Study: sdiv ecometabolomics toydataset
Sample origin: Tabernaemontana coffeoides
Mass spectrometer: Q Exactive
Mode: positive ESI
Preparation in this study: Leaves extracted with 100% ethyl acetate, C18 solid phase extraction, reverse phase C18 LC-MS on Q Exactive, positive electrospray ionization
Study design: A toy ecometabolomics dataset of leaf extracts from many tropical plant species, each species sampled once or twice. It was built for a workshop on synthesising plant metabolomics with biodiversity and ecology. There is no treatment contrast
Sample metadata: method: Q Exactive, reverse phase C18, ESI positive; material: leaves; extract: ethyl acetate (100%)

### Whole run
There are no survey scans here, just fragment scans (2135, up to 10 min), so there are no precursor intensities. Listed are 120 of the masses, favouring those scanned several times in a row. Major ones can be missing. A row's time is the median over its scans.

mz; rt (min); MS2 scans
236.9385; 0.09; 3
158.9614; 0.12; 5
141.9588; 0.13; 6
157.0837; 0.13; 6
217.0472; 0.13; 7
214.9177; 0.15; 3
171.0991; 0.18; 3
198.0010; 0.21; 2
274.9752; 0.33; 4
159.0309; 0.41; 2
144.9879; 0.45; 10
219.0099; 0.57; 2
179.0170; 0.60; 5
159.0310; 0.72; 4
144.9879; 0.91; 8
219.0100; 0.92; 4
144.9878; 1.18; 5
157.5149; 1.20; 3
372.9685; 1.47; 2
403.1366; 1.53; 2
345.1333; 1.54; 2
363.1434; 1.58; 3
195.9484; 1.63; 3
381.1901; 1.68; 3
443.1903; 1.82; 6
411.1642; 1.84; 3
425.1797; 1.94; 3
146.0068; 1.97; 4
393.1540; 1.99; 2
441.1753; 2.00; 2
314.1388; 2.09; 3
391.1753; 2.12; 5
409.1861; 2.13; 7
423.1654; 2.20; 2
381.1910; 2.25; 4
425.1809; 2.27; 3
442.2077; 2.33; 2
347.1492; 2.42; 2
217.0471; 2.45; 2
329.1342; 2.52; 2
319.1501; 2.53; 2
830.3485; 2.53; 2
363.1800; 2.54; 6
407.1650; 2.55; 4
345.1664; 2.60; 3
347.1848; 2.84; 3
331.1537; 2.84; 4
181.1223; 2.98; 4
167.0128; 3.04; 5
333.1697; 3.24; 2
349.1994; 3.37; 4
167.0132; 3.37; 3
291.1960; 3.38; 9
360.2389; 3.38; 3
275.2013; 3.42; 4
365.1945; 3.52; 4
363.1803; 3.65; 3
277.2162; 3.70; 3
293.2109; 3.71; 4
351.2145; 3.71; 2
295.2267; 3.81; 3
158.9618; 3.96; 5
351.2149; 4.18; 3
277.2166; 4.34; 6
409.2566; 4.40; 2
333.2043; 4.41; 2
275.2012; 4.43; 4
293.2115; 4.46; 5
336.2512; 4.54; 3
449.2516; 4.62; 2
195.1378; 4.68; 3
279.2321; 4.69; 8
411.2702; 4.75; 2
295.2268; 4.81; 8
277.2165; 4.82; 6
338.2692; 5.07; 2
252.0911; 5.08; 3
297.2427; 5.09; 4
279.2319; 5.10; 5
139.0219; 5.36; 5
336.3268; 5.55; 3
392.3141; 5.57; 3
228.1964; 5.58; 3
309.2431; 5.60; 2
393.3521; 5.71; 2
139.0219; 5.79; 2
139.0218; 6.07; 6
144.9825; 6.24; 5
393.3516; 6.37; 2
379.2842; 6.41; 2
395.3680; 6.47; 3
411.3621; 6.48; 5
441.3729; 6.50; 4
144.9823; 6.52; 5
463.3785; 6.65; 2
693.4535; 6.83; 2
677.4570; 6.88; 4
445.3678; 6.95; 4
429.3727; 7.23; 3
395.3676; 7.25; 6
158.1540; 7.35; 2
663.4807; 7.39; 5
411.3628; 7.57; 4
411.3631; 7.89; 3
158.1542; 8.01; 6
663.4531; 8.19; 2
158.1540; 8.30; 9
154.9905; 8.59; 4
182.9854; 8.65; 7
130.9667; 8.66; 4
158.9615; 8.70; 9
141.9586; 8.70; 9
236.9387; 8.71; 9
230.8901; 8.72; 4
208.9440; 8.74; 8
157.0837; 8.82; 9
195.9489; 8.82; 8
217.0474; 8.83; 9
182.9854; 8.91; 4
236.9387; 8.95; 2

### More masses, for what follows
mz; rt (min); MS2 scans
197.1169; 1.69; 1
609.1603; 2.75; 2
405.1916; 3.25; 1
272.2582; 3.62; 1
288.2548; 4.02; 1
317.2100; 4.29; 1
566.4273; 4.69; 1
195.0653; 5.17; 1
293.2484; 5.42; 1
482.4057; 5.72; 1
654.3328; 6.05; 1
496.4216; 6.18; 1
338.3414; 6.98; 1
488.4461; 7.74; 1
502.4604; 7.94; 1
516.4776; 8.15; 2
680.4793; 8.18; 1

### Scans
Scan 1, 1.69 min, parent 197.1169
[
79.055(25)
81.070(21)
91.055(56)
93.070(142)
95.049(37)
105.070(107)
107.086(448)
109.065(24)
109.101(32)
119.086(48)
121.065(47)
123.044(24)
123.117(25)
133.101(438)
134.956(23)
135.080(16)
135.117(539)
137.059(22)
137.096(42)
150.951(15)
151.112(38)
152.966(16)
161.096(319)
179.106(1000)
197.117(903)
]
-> Level 2: Loliolide | C11H16O3 | [M+H]+ | C1(C)(C)CC(O)CC2(C)OC(=O)C=C12.
Peaks: 79.055 C6H7+ | 81.070 C6H9+ | 91.055 C7H7+ | 93.070 C7H9+ | 95.049 C6H7O+ | 105.070 C8H9+ (C3H8O3 lost) | 107.086 C8H11+ (C3H6O3 lost) | 109.065 C7H9O+ (C4H8O2 lost) | 109.101 C8H13+ (C3H4O3 lost) | 119.086 C9H11+ (C2H6O3 lost) | 121.065 C8H9O+ (C3H8O2 lost) | 123.044 C7H7O2+ (C4H10O lost) | 123.117 C9H15+ (C2H2O3 lost) | 133.101 C10H13+ (CH2O2 + H2O lost) | 135.080 C9H11O+ (C2H6O2 lost) | 135.117 C10H15+ (CH2O3 lost) | 137.059 C8H9O2+ (C3H8O lost) | 137.096 C9H13O+ (C2H4O2 lost) | 151.112 C10H15O+ (CH2O2 lost) | 161.096 C11H13O+ (2 H2O lost) | 179.106 C11H15O2+ (H2O lost) | 197.117 C11H17O3+ precursor

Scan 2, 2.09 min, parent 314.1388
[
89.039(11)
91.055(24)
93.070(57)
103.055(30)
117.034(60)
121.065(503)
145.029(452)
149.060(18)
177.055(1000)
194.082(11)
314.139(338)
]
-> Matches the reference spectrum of feruloyltyramine. Formula C18H19NO4, ion [M+H]+, structure COc1cc(C=CC(=O)NCCc2ccc(O)cc2)ccc1O.
Peaks: 91.055 C7H7+ benzyl/tropylium | 93.070 C7H9+ | 103.055 C8H7+ | 117.034 C8H5O+ | 121.065 C8H9O+ (*CCc1ccc(O)cc1) | 145.029 C9H5O2+ | 149.060 C9H9O2+ (*C=Cc1ccc(O)c(OC)c1) | 177.055 C10H9O3+ feruloyl acylium | 194.082 C10H12NO3+ (*NC(=O)C=Cc1ccc(O)c(OC)c1) | 314.139 C18H20NO4+ precursor

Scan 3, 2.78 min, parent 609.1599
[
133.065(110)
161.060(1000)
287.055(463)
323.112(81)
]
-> [M+H]+ of C31H28O13; a weak lead is COc1ccc(C=CC(=O)OCC2OC(Oc3c(-c4ccc(O)cc4)oc4cc(O)cc(O)c4c3=O)C(O)C(O)C2O)cc1 or something close to it. Estimated probability 0.52.
Peaks: 133.065 C9H9O+ | 161.060 C10H9O2+ | 287.055 C15H11O6+ | 323.112 C16H19O7+
Possible structures for C31H28O13 [M+H]+ (probability): 0.21 COc1ccc(C=CC(=O)OCC2OC(Oc3c(-c4ccc(O)cc4)oc4cc(O)cc(O)c4c3=O)C(O)C(O)C2O)cc1 | 0.79 something else

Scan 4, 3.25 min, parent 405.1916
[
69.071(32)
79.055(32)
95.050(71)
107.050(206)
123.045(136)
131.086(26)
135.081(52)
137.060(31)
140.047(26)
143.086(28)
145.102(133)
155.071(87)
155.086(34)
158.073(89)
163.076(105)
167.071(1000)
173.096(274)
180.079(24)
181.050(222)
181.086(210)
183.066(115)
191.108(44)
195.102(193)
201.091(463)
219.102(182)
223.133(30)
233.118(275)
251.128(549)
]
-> Fragransin B2, C22H28O7, [M+H]+, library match (level 2). SMILES COc1cc(C2OC(c3cc(OC)c(O)c(OC)c3)C(C)C2C)cc(OC)c1O.
Peaks: 69.071 C5H9+ | 95.050 C6H7O+ | 107.050 C7H7O+ | 123.045 C7H7O2+ | 135.081 C9H11O+ | 137.060 C8H9O2+ | 145.102 C11H13+ | 155.071 C8H11O3+ (*c1cc(OC)c(O)c(OC)c1) | 155.086 C12H11+ | 163.076 C10H11O2+ | 167.071 C9H11O3+ | 173.096 C12H13O+ | 181.050 C9H9O4+ | 181.086 C10H13O3+ | 183.066 C9H11O4+ | 191.108 C12H15O2+ | 195.102 C11H15O3+ | 201.091 C13H13O2+ | 219.102 C13H15O3+ | 223.133 C13H19O3+ | 233.118 C14H17O3+ | 251.128 C14H19O4+ (*C1OC(c2cc(OC)c(O)c(OC)c2)C(C)C1C)

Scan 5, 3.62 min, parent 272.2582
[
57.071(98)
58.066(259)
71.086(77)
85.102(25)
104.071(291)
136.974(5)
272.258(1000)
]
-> [M+H]+ of C16H33NO2; probably 2-(Dodecyldimethylammonio)acetate, CCCCCCCCCCCC[N+](C)(C)CC(=O)[O-] or a near isomer. Estimated probability 0.82.
Peaks: 57.071 C4H9+ | 58.066 C3H8N+ | 71.086 C5H11+ | 85.102 C6H13+ | 104.071 C4H10NO2+ | 272.258 C16H34NO2+ precursor

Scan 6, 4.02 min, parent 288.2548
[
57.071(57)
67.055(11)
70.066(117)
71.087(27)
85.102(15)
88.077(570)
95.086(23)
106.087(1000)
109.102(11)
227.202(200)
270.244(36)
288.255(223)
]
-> [M+H]+, C16H33NO3, CCCCCCCCCCCC(=O)N(CCO)CCO, Lauryl diethanolamide [level 2] Chain, branch and double-bond positions are not determined.
Peaks: 57.071 C4H9+ | 67.055 C5H7+ | 70.066 C4H8N+ | 71.087 C5H11+ | 85.102 C6H13+ | 88.077 C4H10NO+ | 95.086 C7H11+ | 106.087 C4H12NO2+ | 109.102 C8H13+ | 227.202 C14H27O2+ (C2H7NO lost) | 270.244 C16H32NO2+ (H2O lost) | 288.255 C16H34NO3+ precursor

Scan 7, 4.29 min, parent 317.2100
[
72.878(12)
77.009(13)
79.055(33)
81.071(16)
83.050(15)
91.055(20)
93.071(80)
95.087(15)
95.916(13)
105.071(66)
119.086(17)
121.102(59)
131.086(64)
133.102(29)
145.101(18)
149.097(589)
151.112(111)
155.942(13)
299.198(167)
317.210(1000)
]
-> Tentatively Cinerin i, CC=CCC1=C(C)C(OC(=O)C2C(C=C(C)C)C2(C)C)CC1=O (C20H28O3, [M+H]+). Estimated probability 0.57.
Peaks: 79.055 C6H7+ | 93.071 C7H9+ | 105.071 C8H9+ | 121.102 C9H13+ | 131.086 C10H11+ | 133.102 C10H13+ | 149.097 C10H13O+ | 151.112 C10H15O+ | 317.210 C20H29O3+ precursor
Possible structures for C20H28O3 [M+H]+ (probability): 0.57 Cinerin i, CC=CCC1=C(C)C(OC(=O)C2C(C=C(C)C)C2(C)C)CC1=O | 0.43 something else

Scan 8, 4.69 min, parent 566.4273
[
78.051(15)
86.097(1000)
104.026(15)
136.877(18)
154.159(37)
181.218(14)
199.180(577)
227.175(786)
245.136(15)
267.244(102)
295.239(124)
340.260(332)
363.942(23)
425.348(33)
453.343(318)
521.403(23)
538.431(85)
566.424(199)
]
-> [M+H]+ of C30H55N5O5; a weak lead is Viscumamide, CCC(C)C1NC(=O)C(CC(C)C)NC(=O)C(C(C)CC)NC(=O)C(CC(C)C)NC(=O)C(CC(C)C)NC1=O or something close to it. Estimated probability 0.52.
Peaks: 86.097 C5H12N+ | 199.180 C11H23N2O+ | 227.175 C12H23N2O2+ | 267.244 C16H31N2O+ | 295.239 C17H31N2O2+ | 453.343 C24H45N4O4+ | 538.431 C29H56N5O4+ (CO lost) | 566.424 C30H56N5O5+ precursor

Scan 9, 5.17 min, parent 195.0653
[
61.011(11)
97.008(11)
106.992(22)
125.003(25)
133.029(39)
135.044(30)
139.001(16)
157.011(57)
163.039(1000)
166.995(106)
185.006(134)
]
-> [M+H]+ of C10H10O4, probably Dimethyl phthalate, COC(=O)c1ccccc1C(=O)OC. Estimated probability 0.72. Likely class: Benzene and substituted derivatives.
Peaks: 163.039 C9H7O3+ (CH4O lost)
Possible structures for C10H10O4 [M+H]+ (probability): 0.72 Dimethyl phthalate, COC(=O)c1ccccc1C(=O)OC | 0.28 something else

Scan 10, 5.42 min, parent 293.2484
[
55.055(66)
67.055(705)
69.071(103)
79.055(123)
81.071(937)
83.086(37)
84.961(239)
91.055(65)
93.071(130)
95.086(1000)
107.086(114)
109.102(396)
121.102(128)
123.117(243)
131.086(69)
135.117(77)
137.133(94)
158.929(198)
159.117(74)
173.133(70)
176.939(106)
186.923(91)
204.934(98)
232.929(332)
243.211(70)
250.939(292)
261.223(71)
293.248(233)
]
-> Tentatively the lipid FA 18:3 methyl ester (C19H32O2, [M+H]+). Estimated probability 0.57.
Peaks: 55.055 C4H7+ | 67.055 C5H7+ | 69.071 C5H9+ | 79.055 C6H7+ | 81.071 C6H9+ | 91.055 C7H7+ | 93.071 C7H9+ | 95.086 C7H11+ | 107.086 C8H11+ | 109.102 C8H13+ | 121.102 C9H13+ | 123.117 C9H15+ | 131.086 C10H11+ | 135.117 C10H15+ | 137.133 C10H17+ | 159.117 C12H15+ | 243.211 C18H27+ | 261.223 C18H29O+ (CH4O lost) | 293.248 C19H33O2+ precursor

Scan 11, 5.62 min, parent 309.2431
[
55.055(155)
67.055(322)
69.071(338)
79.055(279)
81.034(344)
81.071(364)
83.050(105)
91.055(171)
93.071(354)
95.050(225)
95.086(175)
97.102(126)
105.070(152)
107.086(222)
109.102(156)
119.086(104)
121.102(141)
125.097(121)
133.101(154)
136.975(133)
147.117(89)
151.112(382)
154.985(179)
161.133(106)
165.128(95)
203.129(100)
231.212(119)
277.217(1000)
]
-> Probably FA 18:3;O methyl ester, C19H32O3, as [M+H]+. Estimated probability 0.74.
Peaks: 55.055 C4H7+ | 67.055 C5H7+ | 69.071 C5H9+ | 79.055 C6H7+ | 81.034 C5H5O+ | 81.071 C6H9+ | 83.050 C5H7O+ | 91.055 C7H7+ | 93.071 C7H9+ | 95.050 C6H7O+ | 95.086 C7H11+ | 97.102 C7H13+ | 105.070 C8H9+ | 107.086 C8H11+ | 109.102 C8H13+ | 119.086 C9H11+ | 121.102 C9H13+ | 125.097 C8H13O+ | 133.101 C10H13+ | 147.117 C11H15+ | 151.112 C10H15O+ | 161.133 C12H17+ | 165.128 C11H17O+ | 231.212 C17H27+ (C2H6O3 lost) | 277.217 C18H29O2+ (CH4O lost)

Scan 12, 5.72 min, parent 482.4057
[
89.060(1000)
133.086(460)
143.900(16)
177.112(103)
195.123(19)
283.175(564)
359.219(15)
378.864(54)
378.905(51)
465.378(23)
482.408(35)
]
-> [M+NH4]+ of C25H52O7; a weak lead is CCCCCCCCCCCCCOCCOCCOCCOCCOCCOCCO or something close to it. Estimated probability 0.52.
Peaks: 283.175 C12H27O7+ | 482.408 C25H56NO7+ precursor
Possible structures for C25H52O7 [M+NH4]+ (probability): 0.31 CCCCCCCCCCCCCOCCOCCOCCOCCOCCOCCO | 0.69 something else

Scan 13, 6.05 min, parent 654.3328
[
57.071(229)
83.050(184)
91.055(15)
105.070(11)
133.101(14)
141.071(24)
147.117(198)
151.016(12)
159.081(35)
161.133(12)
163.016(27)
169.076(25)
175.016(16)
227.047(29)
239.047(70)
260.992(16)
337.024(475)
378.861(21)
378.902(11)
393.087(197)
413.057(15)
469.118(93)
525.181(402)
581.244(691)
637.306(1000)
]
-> Tentatively CC(C)(C)c1ccc(OP2(=O)OCC3(CO2)COP(=O)(Oc2ccc(C(C)(C)C)cc2C(C)(C)C)OC3)c(C(C)(C)C)c1 (C33H50O8P2, [M+NH4]+). Estimated probability 0.51.
Peaks: 57.071 C4H9+ | 83.050 C5H7O+ | 147.117 C11H15+ | 393.087 C15H23O8P2+ | 469.118 C21H27O8P2+ | 525.181 C25H35O8P2+ | 581.244 C29H43O8P2+ (C4H11N lost) | 637.306 C33H51O8P2+ (NH3 lost)
Possible structures for C33H50O8P2 [M+NH4]+ (probability): 0.51 CC(C)(C)c1ccc(OP2(=O)OCC3(CO2)COP(=O)(Oc2ccc(C(C)(C)C)cc2C(C)(C)C)OC3)c(C(C)(C)C)c1 | 0.49 something else

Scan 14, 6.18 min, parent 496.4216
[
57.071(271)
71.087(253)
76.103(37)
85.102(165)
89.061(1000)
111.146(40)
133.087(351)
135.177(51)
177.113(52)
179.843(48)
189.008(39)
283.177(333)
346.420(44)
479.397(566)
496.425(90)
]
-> [M+NH4]+ of C26H54O7; a weak lead is 3,6,9,12,15,18-Hexaoxadotriacontan-1-ol, CCCCCCCCCCCCCCOCCOCCOCCOCCOCCOCCO or something close to it. Estimated probability 0.58.
Peaks: 57.071 C4H9+ | 71.087 C5H11+ | 85.102 C6H13+ | 283.177 C12H27O7+ | 479.397 C26H55O7+ (NH3 lost) | 496.425 C26H58NO7+ precursor

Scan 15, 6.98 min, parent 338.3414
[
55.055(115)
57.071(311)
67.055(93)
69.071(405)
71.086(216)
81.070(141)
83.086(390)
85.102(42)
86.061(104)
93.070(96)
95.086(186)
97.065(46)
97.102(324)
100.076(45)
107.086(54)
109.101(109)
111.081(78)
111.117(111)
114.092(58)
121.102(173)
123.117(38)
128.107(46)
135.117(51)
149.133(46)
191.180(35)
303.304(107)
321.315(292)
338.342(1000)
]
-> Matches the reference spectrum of FA 22:1 amide: C22H43NO, ion [M+H]+.
Peaks: 55.055 C4H7+ | 57.071 C4H9+ | 67.055 C5H7+ | 69.071 C5H9+ | 71.086 C5H11+ | 81.070 C6H9+ | 83.086 C6H11+ | 85.102 C6H13+ | 86.061 C4H8NO+ | 93.070 C7H9+ | 95.086 C7H11+ | 97.065 C6H9O+ | 97.102 C7H13+ | 100.076 C5H10NO+ | 107.086 C8H11+ | 109.101 C8H13+ | 111.081 C7H11O+ | 111.117 C8H15+ | 114.092 C6H12NO+ | 121.102 C9H13+ | 123.117 C9H15+ | 128.107 C7H14NO+ | 135.117 C10H15+ | 149.133 C11H17+ | 303.304 C22H39+ (H2O + NH3 lost) | 321.315 C22H41O+ (NH3 lost) | 338.342 C22H44NO+ precursor

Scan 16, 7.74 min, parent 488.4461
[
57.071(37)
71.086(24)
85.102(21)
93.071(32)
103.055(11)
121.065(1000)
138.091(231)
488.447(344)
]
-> C32H57NO2, seen as [M+H]+. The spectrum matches N-Tetracosanoyltyramine, CCCCCCCCCCCCCCCCCCCCCCCC(=O)NCCc1ccc(O)cc1 (MSI level 2). Chain isomers are possible.
Peaks: 57.071 C4H9+ | 71.086 C5H11+ | 85.102 C6H13+ | 93.071 C7H9+ | 103.055 C8H7+ | 121.065 C8H9O+ | 138.091 C8H12NO+ | 488.447 C32H58NO2+ precursor

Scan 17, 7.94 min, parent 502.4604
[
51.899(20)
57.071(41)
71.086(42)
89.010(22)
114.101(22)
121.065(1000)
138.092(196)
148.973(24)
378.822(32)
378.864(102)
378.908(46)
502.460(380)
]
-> [M+H]+ of C33H59NO2; a weak lead is N-[2-(4-hydroxyphenyl)ethyl]pentacosanamide, CCCCCCCCCCCCCCCCCCCCCCCCC(=O)NCCc1ccc(O)cc1 or something close to it. Estimated probability 0.50. Likely class: Phenols.
Peaks: 57.071 C4H9+ | 71.086 C5H11+ | 121.065 C8H9O+ | 138.092 C8H12NO+ | 502.460 C33H60NO2+ precursor

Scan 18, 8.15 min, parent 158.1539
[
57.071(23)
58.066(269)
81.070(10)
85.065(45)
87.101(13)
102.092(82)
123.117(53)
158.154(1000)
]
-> [M+H]+ of C9H19NO, probably 2,2,6,6-Tetramethyl-4-piperidinol, CC1(C)CC(O)CC(C)(C)N1. Estimated probability 0.77.
Peaks: 57.071 C4H9+ | 58.066 C3H8N+ | 85.065 C5H9O+ (C4H11N lost) | 102.092 C5H12NO+ (C4H8 lost) | 123.117 C9H15+ (H2O + NH3 lost) | 158.154 C9H20NO+ precursor
Possible structures for C9H19NO [M+H]+ (probability): 0.77 2,2,6,6-Tetramethyl-4-piperidinol, CC1(C)CC(O)CC(C)(C)N1 | 0.23 something else

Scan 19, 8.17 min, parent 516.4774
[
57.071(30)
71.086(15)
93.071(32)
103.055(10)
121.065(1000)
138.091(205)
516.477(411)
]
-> C34H61NO2, [M+H]+, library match (level 2). SMILES CCCCCCCCCCCCCCCCCCCCCCCCCC(=O)NCCc1ccc(O)cc1 Chain, branch and double-bond positions are not determined.
Peaks: 57.071 C4H9+ | 71.086 C5H11+ | 93.071 C7H9+ | 103.055 C8H7+ | 121.065 C8H9O+ | 138.091 C8H12NO+ | 516.477 C34H62NO2+ precursor

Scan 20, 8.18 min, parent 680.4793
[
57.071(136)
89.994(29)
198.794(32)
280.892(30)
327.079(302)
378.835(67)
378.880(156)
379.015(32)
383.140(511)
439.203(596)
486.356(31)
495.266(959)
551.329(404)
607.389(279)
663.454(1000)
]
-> [M+NH4]+ of C42H63O4P, probably Tris(2,4-di-tert-butylphenyl)phosphate, CC(C)(C)c1ccc(OP(=O)(Oc2ccc(C(C)(C)C)cc2C(C)(C)C)Oc2ccc(C(C)(C)C)cc2C(C)(C)C)c(C(C)(C)C)c1. Estimated probability 0.83. Likely class: Organic phosphoric acids and derivatives.
Peaks: 57.071 C4H9+ (*C(C)(C)C) | 327.079 C18H16O4P+ | 383.140 C22H24O4P+ | 439.203 C26H32O4P+ | 495.266 C30H40O4P+ | 551.329 C34H48O4P+ | 607.389 C38H56O4P+ (C4H11N lost) | 663.454 C42H64O4P+ (NH3 lost)
Possible structures for C42H63O4P [M+NH4]+ (probability): 0.83 Tris(2,4-di-tert-butylphenyl)phosphate, CC(C)(C)c1ccc(OP(=O)(Oc2ccc(C(C)(C)C)cc2C(C)(C)C)Oc2ccc(C(C)(C)C)cc2C(C)(C)C)c(C(C)(C)C)c1 | 0.17 something else

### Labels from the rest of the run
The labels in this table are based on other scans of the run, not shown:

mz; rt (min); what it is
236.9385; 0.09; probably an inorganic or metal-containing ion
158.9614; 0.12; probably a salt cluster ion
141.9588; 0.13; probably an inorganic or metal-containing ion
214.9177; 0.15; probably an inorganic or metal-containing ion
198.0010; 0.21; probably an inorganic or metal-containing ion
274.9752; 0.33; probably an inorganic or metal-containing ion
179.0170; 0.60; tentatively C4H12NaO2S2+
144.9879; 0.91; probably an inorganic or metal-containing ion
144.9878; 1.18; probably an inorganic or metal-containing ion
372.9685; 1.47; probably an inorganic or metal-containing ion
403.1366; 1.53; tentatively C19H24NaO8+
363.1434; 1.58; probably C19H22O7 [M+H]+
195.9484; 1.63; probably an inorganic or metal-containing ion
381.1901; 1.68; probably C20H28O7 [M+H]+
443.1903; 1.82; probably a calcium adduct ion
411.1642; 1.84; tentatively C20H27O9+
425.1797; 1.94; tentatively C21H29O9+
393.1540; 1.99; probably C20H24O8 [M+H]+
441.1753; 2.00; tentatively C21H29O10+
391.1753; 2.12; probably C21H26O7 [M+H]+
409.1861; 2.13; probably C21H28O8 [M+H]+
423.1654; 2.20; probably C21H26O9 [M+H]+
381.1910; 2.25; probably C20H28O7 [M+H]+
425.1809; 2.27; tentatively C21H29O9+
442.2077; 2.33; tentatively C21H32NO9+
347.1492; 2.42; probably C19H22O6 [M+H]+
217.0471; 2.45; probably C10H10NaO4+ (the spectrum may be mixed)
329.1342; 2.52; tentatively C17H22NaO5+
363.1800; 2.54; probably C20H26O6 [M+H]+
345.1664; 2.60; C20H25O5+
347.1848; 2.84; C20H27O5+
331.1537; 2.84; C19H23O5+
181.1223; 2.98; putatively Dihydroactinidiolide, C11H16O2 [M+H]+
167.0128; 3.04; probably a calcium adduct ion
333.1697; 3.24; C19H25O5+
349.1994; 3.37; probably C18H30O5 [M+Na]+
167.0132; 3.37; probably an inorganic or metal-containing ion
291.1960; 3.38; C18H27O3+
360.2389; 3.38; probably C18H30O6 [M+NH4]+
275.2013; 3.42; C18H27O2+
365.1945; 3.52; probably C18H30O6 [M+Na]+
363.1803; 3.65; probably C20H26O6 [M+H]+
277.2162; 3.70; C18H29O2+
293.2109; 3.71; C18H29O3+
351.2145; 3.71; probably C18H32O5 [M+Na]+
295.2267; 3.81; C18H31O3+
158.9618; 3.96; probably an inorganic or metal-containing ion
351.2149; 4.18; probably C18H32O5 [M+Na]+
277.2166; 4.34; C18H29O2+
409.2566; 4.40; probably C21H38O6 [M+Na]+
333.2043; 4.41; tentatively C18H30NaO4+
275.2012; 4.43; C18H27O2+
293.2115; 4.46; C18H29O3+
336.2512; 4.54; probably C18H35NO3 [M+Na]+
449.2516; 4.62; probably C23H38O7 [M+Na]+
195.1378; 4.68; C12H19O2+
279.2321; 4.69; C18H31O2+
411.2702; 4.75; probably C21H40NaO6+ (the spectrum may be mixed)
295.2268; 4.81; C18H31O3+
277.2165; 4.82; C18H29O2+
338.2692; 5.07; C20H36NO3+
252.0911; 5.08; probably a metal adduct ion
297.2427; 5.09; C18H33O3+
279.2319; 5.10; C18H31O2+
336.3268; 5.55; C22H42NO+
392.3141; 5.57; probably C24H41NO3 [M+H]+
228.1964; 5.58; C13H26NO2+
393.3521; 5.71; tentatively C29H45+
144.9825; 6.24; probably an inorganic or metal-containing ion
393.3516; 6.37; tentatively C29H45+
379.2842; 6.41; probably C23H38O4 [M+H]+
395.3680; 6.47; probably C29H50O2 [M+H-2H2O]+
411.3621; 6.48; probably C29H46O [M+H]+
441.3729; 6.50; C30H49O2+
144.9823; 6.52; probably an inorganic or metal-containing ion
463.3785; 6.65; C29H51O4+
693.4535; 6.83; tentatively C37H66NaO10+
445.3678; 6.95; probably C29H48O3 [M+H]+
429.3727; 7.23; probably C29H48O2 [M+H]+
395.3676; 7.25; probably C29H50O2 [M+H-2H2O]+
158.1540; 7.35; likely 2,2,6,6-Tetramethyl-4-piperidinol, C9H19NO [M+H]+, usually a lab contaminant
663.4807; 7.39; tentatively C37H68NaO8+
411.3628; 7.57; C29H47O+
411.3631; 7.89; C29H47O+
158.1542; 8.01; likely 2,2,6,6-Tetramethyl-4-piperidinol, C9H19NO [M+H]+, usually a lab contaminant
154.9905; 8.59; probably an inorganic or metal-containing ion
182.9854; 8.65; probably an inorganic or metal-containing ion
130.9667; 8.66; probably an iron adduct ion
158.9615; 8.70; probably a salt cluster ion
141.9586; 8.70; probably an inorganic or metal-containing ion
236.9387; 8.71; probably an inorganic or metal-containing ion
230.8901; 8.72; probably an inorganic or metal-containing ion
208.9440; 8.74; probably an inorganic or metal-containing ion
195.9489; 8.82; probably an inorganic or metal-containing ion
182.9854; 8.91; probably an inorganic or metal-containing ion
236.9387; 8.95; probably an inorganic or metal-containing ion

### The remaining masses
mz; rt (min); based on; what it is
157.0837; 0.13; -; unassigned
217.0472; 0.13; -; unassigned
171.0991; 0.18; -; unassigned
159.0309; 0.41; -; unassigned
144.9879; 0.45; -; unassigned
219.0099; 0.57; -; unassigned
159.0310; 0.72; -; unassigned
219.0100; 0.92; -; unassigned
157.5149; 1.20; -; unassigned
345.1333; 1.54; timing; probably [M+H-H2O]+ of the molecule that gives 363.1434 (C19H22O7)
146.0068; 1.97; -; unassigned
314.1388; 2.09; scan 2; putatively feruloyltyramine, C18H19NO4 [M+H]+
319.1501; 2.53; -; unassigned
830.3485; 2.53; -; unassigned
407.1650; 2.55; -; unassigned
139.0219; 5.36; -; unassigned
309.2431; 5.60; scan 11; likely FA 18:3;O methyl ester, C19H32O3 [M+H]+
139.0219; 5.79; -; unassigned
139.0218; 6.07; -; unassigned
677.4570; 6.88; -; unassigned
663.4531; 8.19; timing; probably [M+H]+ of the molecule that gives 680.4793 (likely Tris(2,4-di-tert-butylphenyl)phosphate), usually a lab contaminant
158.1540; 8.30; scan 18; likely 2,2,6,6-Tetramethyl-4-piperidinol, C9H19NO [M+H]+, usually a lab contaminant
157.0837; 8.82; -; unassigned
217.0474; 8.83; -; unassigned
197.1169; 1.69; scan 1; putatively Loliolide, C11H16O3 [M+H]+
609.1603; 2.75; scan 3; tentatively COc1ccc(C=CC(=O)OCC2OC(Oc3c(-c4ccc(O)cc4)oc4cc(O)cc(O)c4c3=O)C(O)C(O)C2O)cc1 or an isomer, C31H28O13 [M+H]+
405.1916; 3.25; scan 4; putatively Fragransin B2, C22H28O7 [M+H]+
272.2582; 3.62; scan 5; likely 2-(Dodecyldimethylammonio)acetate or an isomer, C16H33NO2 [M+H]+, usually a lab contaminant
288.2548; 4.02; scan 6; putatively Lauryl diethanolamide or an isomer, C16H33NO3 [M+H]+, usually a lab contaminant
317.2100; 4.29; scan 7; tentatively Cinerin i, C20H28O3 [M+H]+
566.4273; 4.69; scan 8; tentatively Viscumamide or an isomer, C30H55N5O5 [M+H]+
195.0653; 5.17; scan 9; likely Dimethyl phthalate, C10H10O4 [M+H]+, usually a lab contaminant
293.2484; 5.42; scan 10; tentatively FA 18:3 methyl ester, C19H32O2 [M+H]+
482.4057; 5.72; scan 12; tentatively CCCCCCCCCCCCCOCCOCCOCCOCCOCCOCCO or an isomer, C25H52O7 [M+NH4]+, usually a lab contaminant
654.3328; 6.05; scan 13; tentatively CC(C)(C)c1ccc(OP2(=O)OCC3(CO2)COP(=O)(Oc2ccc(C(C)(C)C)cc2C(C)(C)C)OC3)c(C(C)(C)C)c1, C33H50O8P2 [M+NH4]+, usually a lab contaminant
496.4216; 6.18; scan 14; tentatively 3,6,9,12,15,18-Hexaoxadotriacontan-1-ol or an isomer, C26H54O7 [M+NH4]+, usually a lab contaminant
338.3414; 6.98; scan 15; putatively FA 22:1 amide, C22H43NO [M+H]+, usually a lab contaminant
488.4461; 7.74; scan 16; putatively N-Tetracosanoyltyramine or an isomer, C32H57NO2 [M+H]+
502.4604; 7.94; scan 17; tentatively N-[2-(4-hydroxyphenyl)ethyl]pentacosanamide or an isomer, C33H59NO2 [M+H]+
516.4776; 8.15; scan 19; putatively CCCCCCCCCCCCCCCCCCCCCCCCCC(=O)NCCc1ccc(O)cc1 or an isomer, C34H61NO2 [M+H]+
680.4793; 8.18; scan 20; likely Tris(2,4-di-tert-butylphenyl)phosphate, C42H63O4P [M+NH4]+, usually a lab contaminant

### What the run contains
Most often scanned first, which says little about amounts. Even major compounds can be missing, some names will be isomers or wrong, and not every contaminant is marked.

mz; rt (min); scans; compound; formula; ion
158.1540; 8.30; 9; likely 2,2,6,6-Tetramethyl-4-piperidinol, usually a lab contaminant; C9H19NO; [M+H]+
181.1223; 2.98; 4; putatively Dihydroactinidiolide; C11H16O2; [M+H]+
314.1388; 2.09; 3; putatively feruloyltyramine; C18H19NO4; [M+H]+
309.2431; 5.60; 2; likely FA 18:3;O methyl ester; C19H32O3; [M+H]+
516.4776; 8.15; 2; putatively CCCCCCCCCCCCCCCCCCCCCCCCCC(=O)NCCc1ccc(O)cc1 or an isomer; C34H61NO2; [M+H]+
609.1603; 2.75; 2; tentatively COc1ccc(C=CC(=O)OCC2OC(Oc3c(-c4ccc(O)cc4)oc4cc(O)cc(O)c4c3=O)C(O)C(O)C2O)cc1 or an isomer; C31H28O13; [M+H]+
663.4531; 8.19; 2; likely Tris(2,4-di-tert-butylphenyl)phosphate, usually a lab contaminant; C42H63O4P; probably [M+H]+
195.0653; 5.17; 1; likely Dimethyl phthalate, usually a lab contaminant; C10H10O4; [M+H]+
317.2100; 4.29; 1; tentatively Cinerin i; C20H28O3; [M+H]+
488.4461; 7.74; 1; putatively N-Tetracosanoyltyramine or an isomer; C32H57NO2; [M+H]+
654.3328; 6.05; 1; tentatively CC(C)(C)c1ccc(OP2(=O)OCC3(CO2)COP(=O)(Oc2ccc(C(C)(C)C)cc2C(C)(C)C)OC3)c(C(C)(C)C)c1, usually a lab contaminant; C33H50O8P2; [M+NH4]+
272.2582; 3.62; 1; likely 2-(Dodecyldimethylammonio)acetate or an isomer, usually a lab contaminant; C16H33NO2; [M+H]+
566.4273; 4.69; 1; tentatively Viscumamide or an isomer; C30H55N5O5; [M+H]+
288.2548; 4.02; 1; putatively Lauryl diethanolamide or an isomer, usually a lab contaminant; C16H33NO3; [M+H]+
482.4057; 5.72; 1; tentatively CCCCCCCCCCCCCOCCOCCOCCOCCOCCOCCO or an isomer, usually a lab contaminant; C25H52O7; [M+NH4]+
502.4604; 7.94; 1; tentatively N-[2-(4-hydroxyphenyl)ethyl]pentacosanamide or an isomer; C33H59NO2; [M+H]+
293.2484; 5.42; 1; tentatively FA 18:3 methyl ester; C19H32O2; [M+H]+
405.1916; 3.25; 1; putatively Fragransin B2; C22H28O7; [M+H]+
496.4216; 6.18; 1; tentatively 3,6,9,12,15,18-Hexaoxadotriacontan-1-ol or an isomer, usually a lab contaminant; C26H54O7; [M+NH4]+
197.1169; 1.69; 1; putatively Loliolide; C11H16O3; [M+H]+
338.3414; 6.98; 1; putatively FA 22:1 amide, usually a lab contaminant; C22H43NO; [M+H]+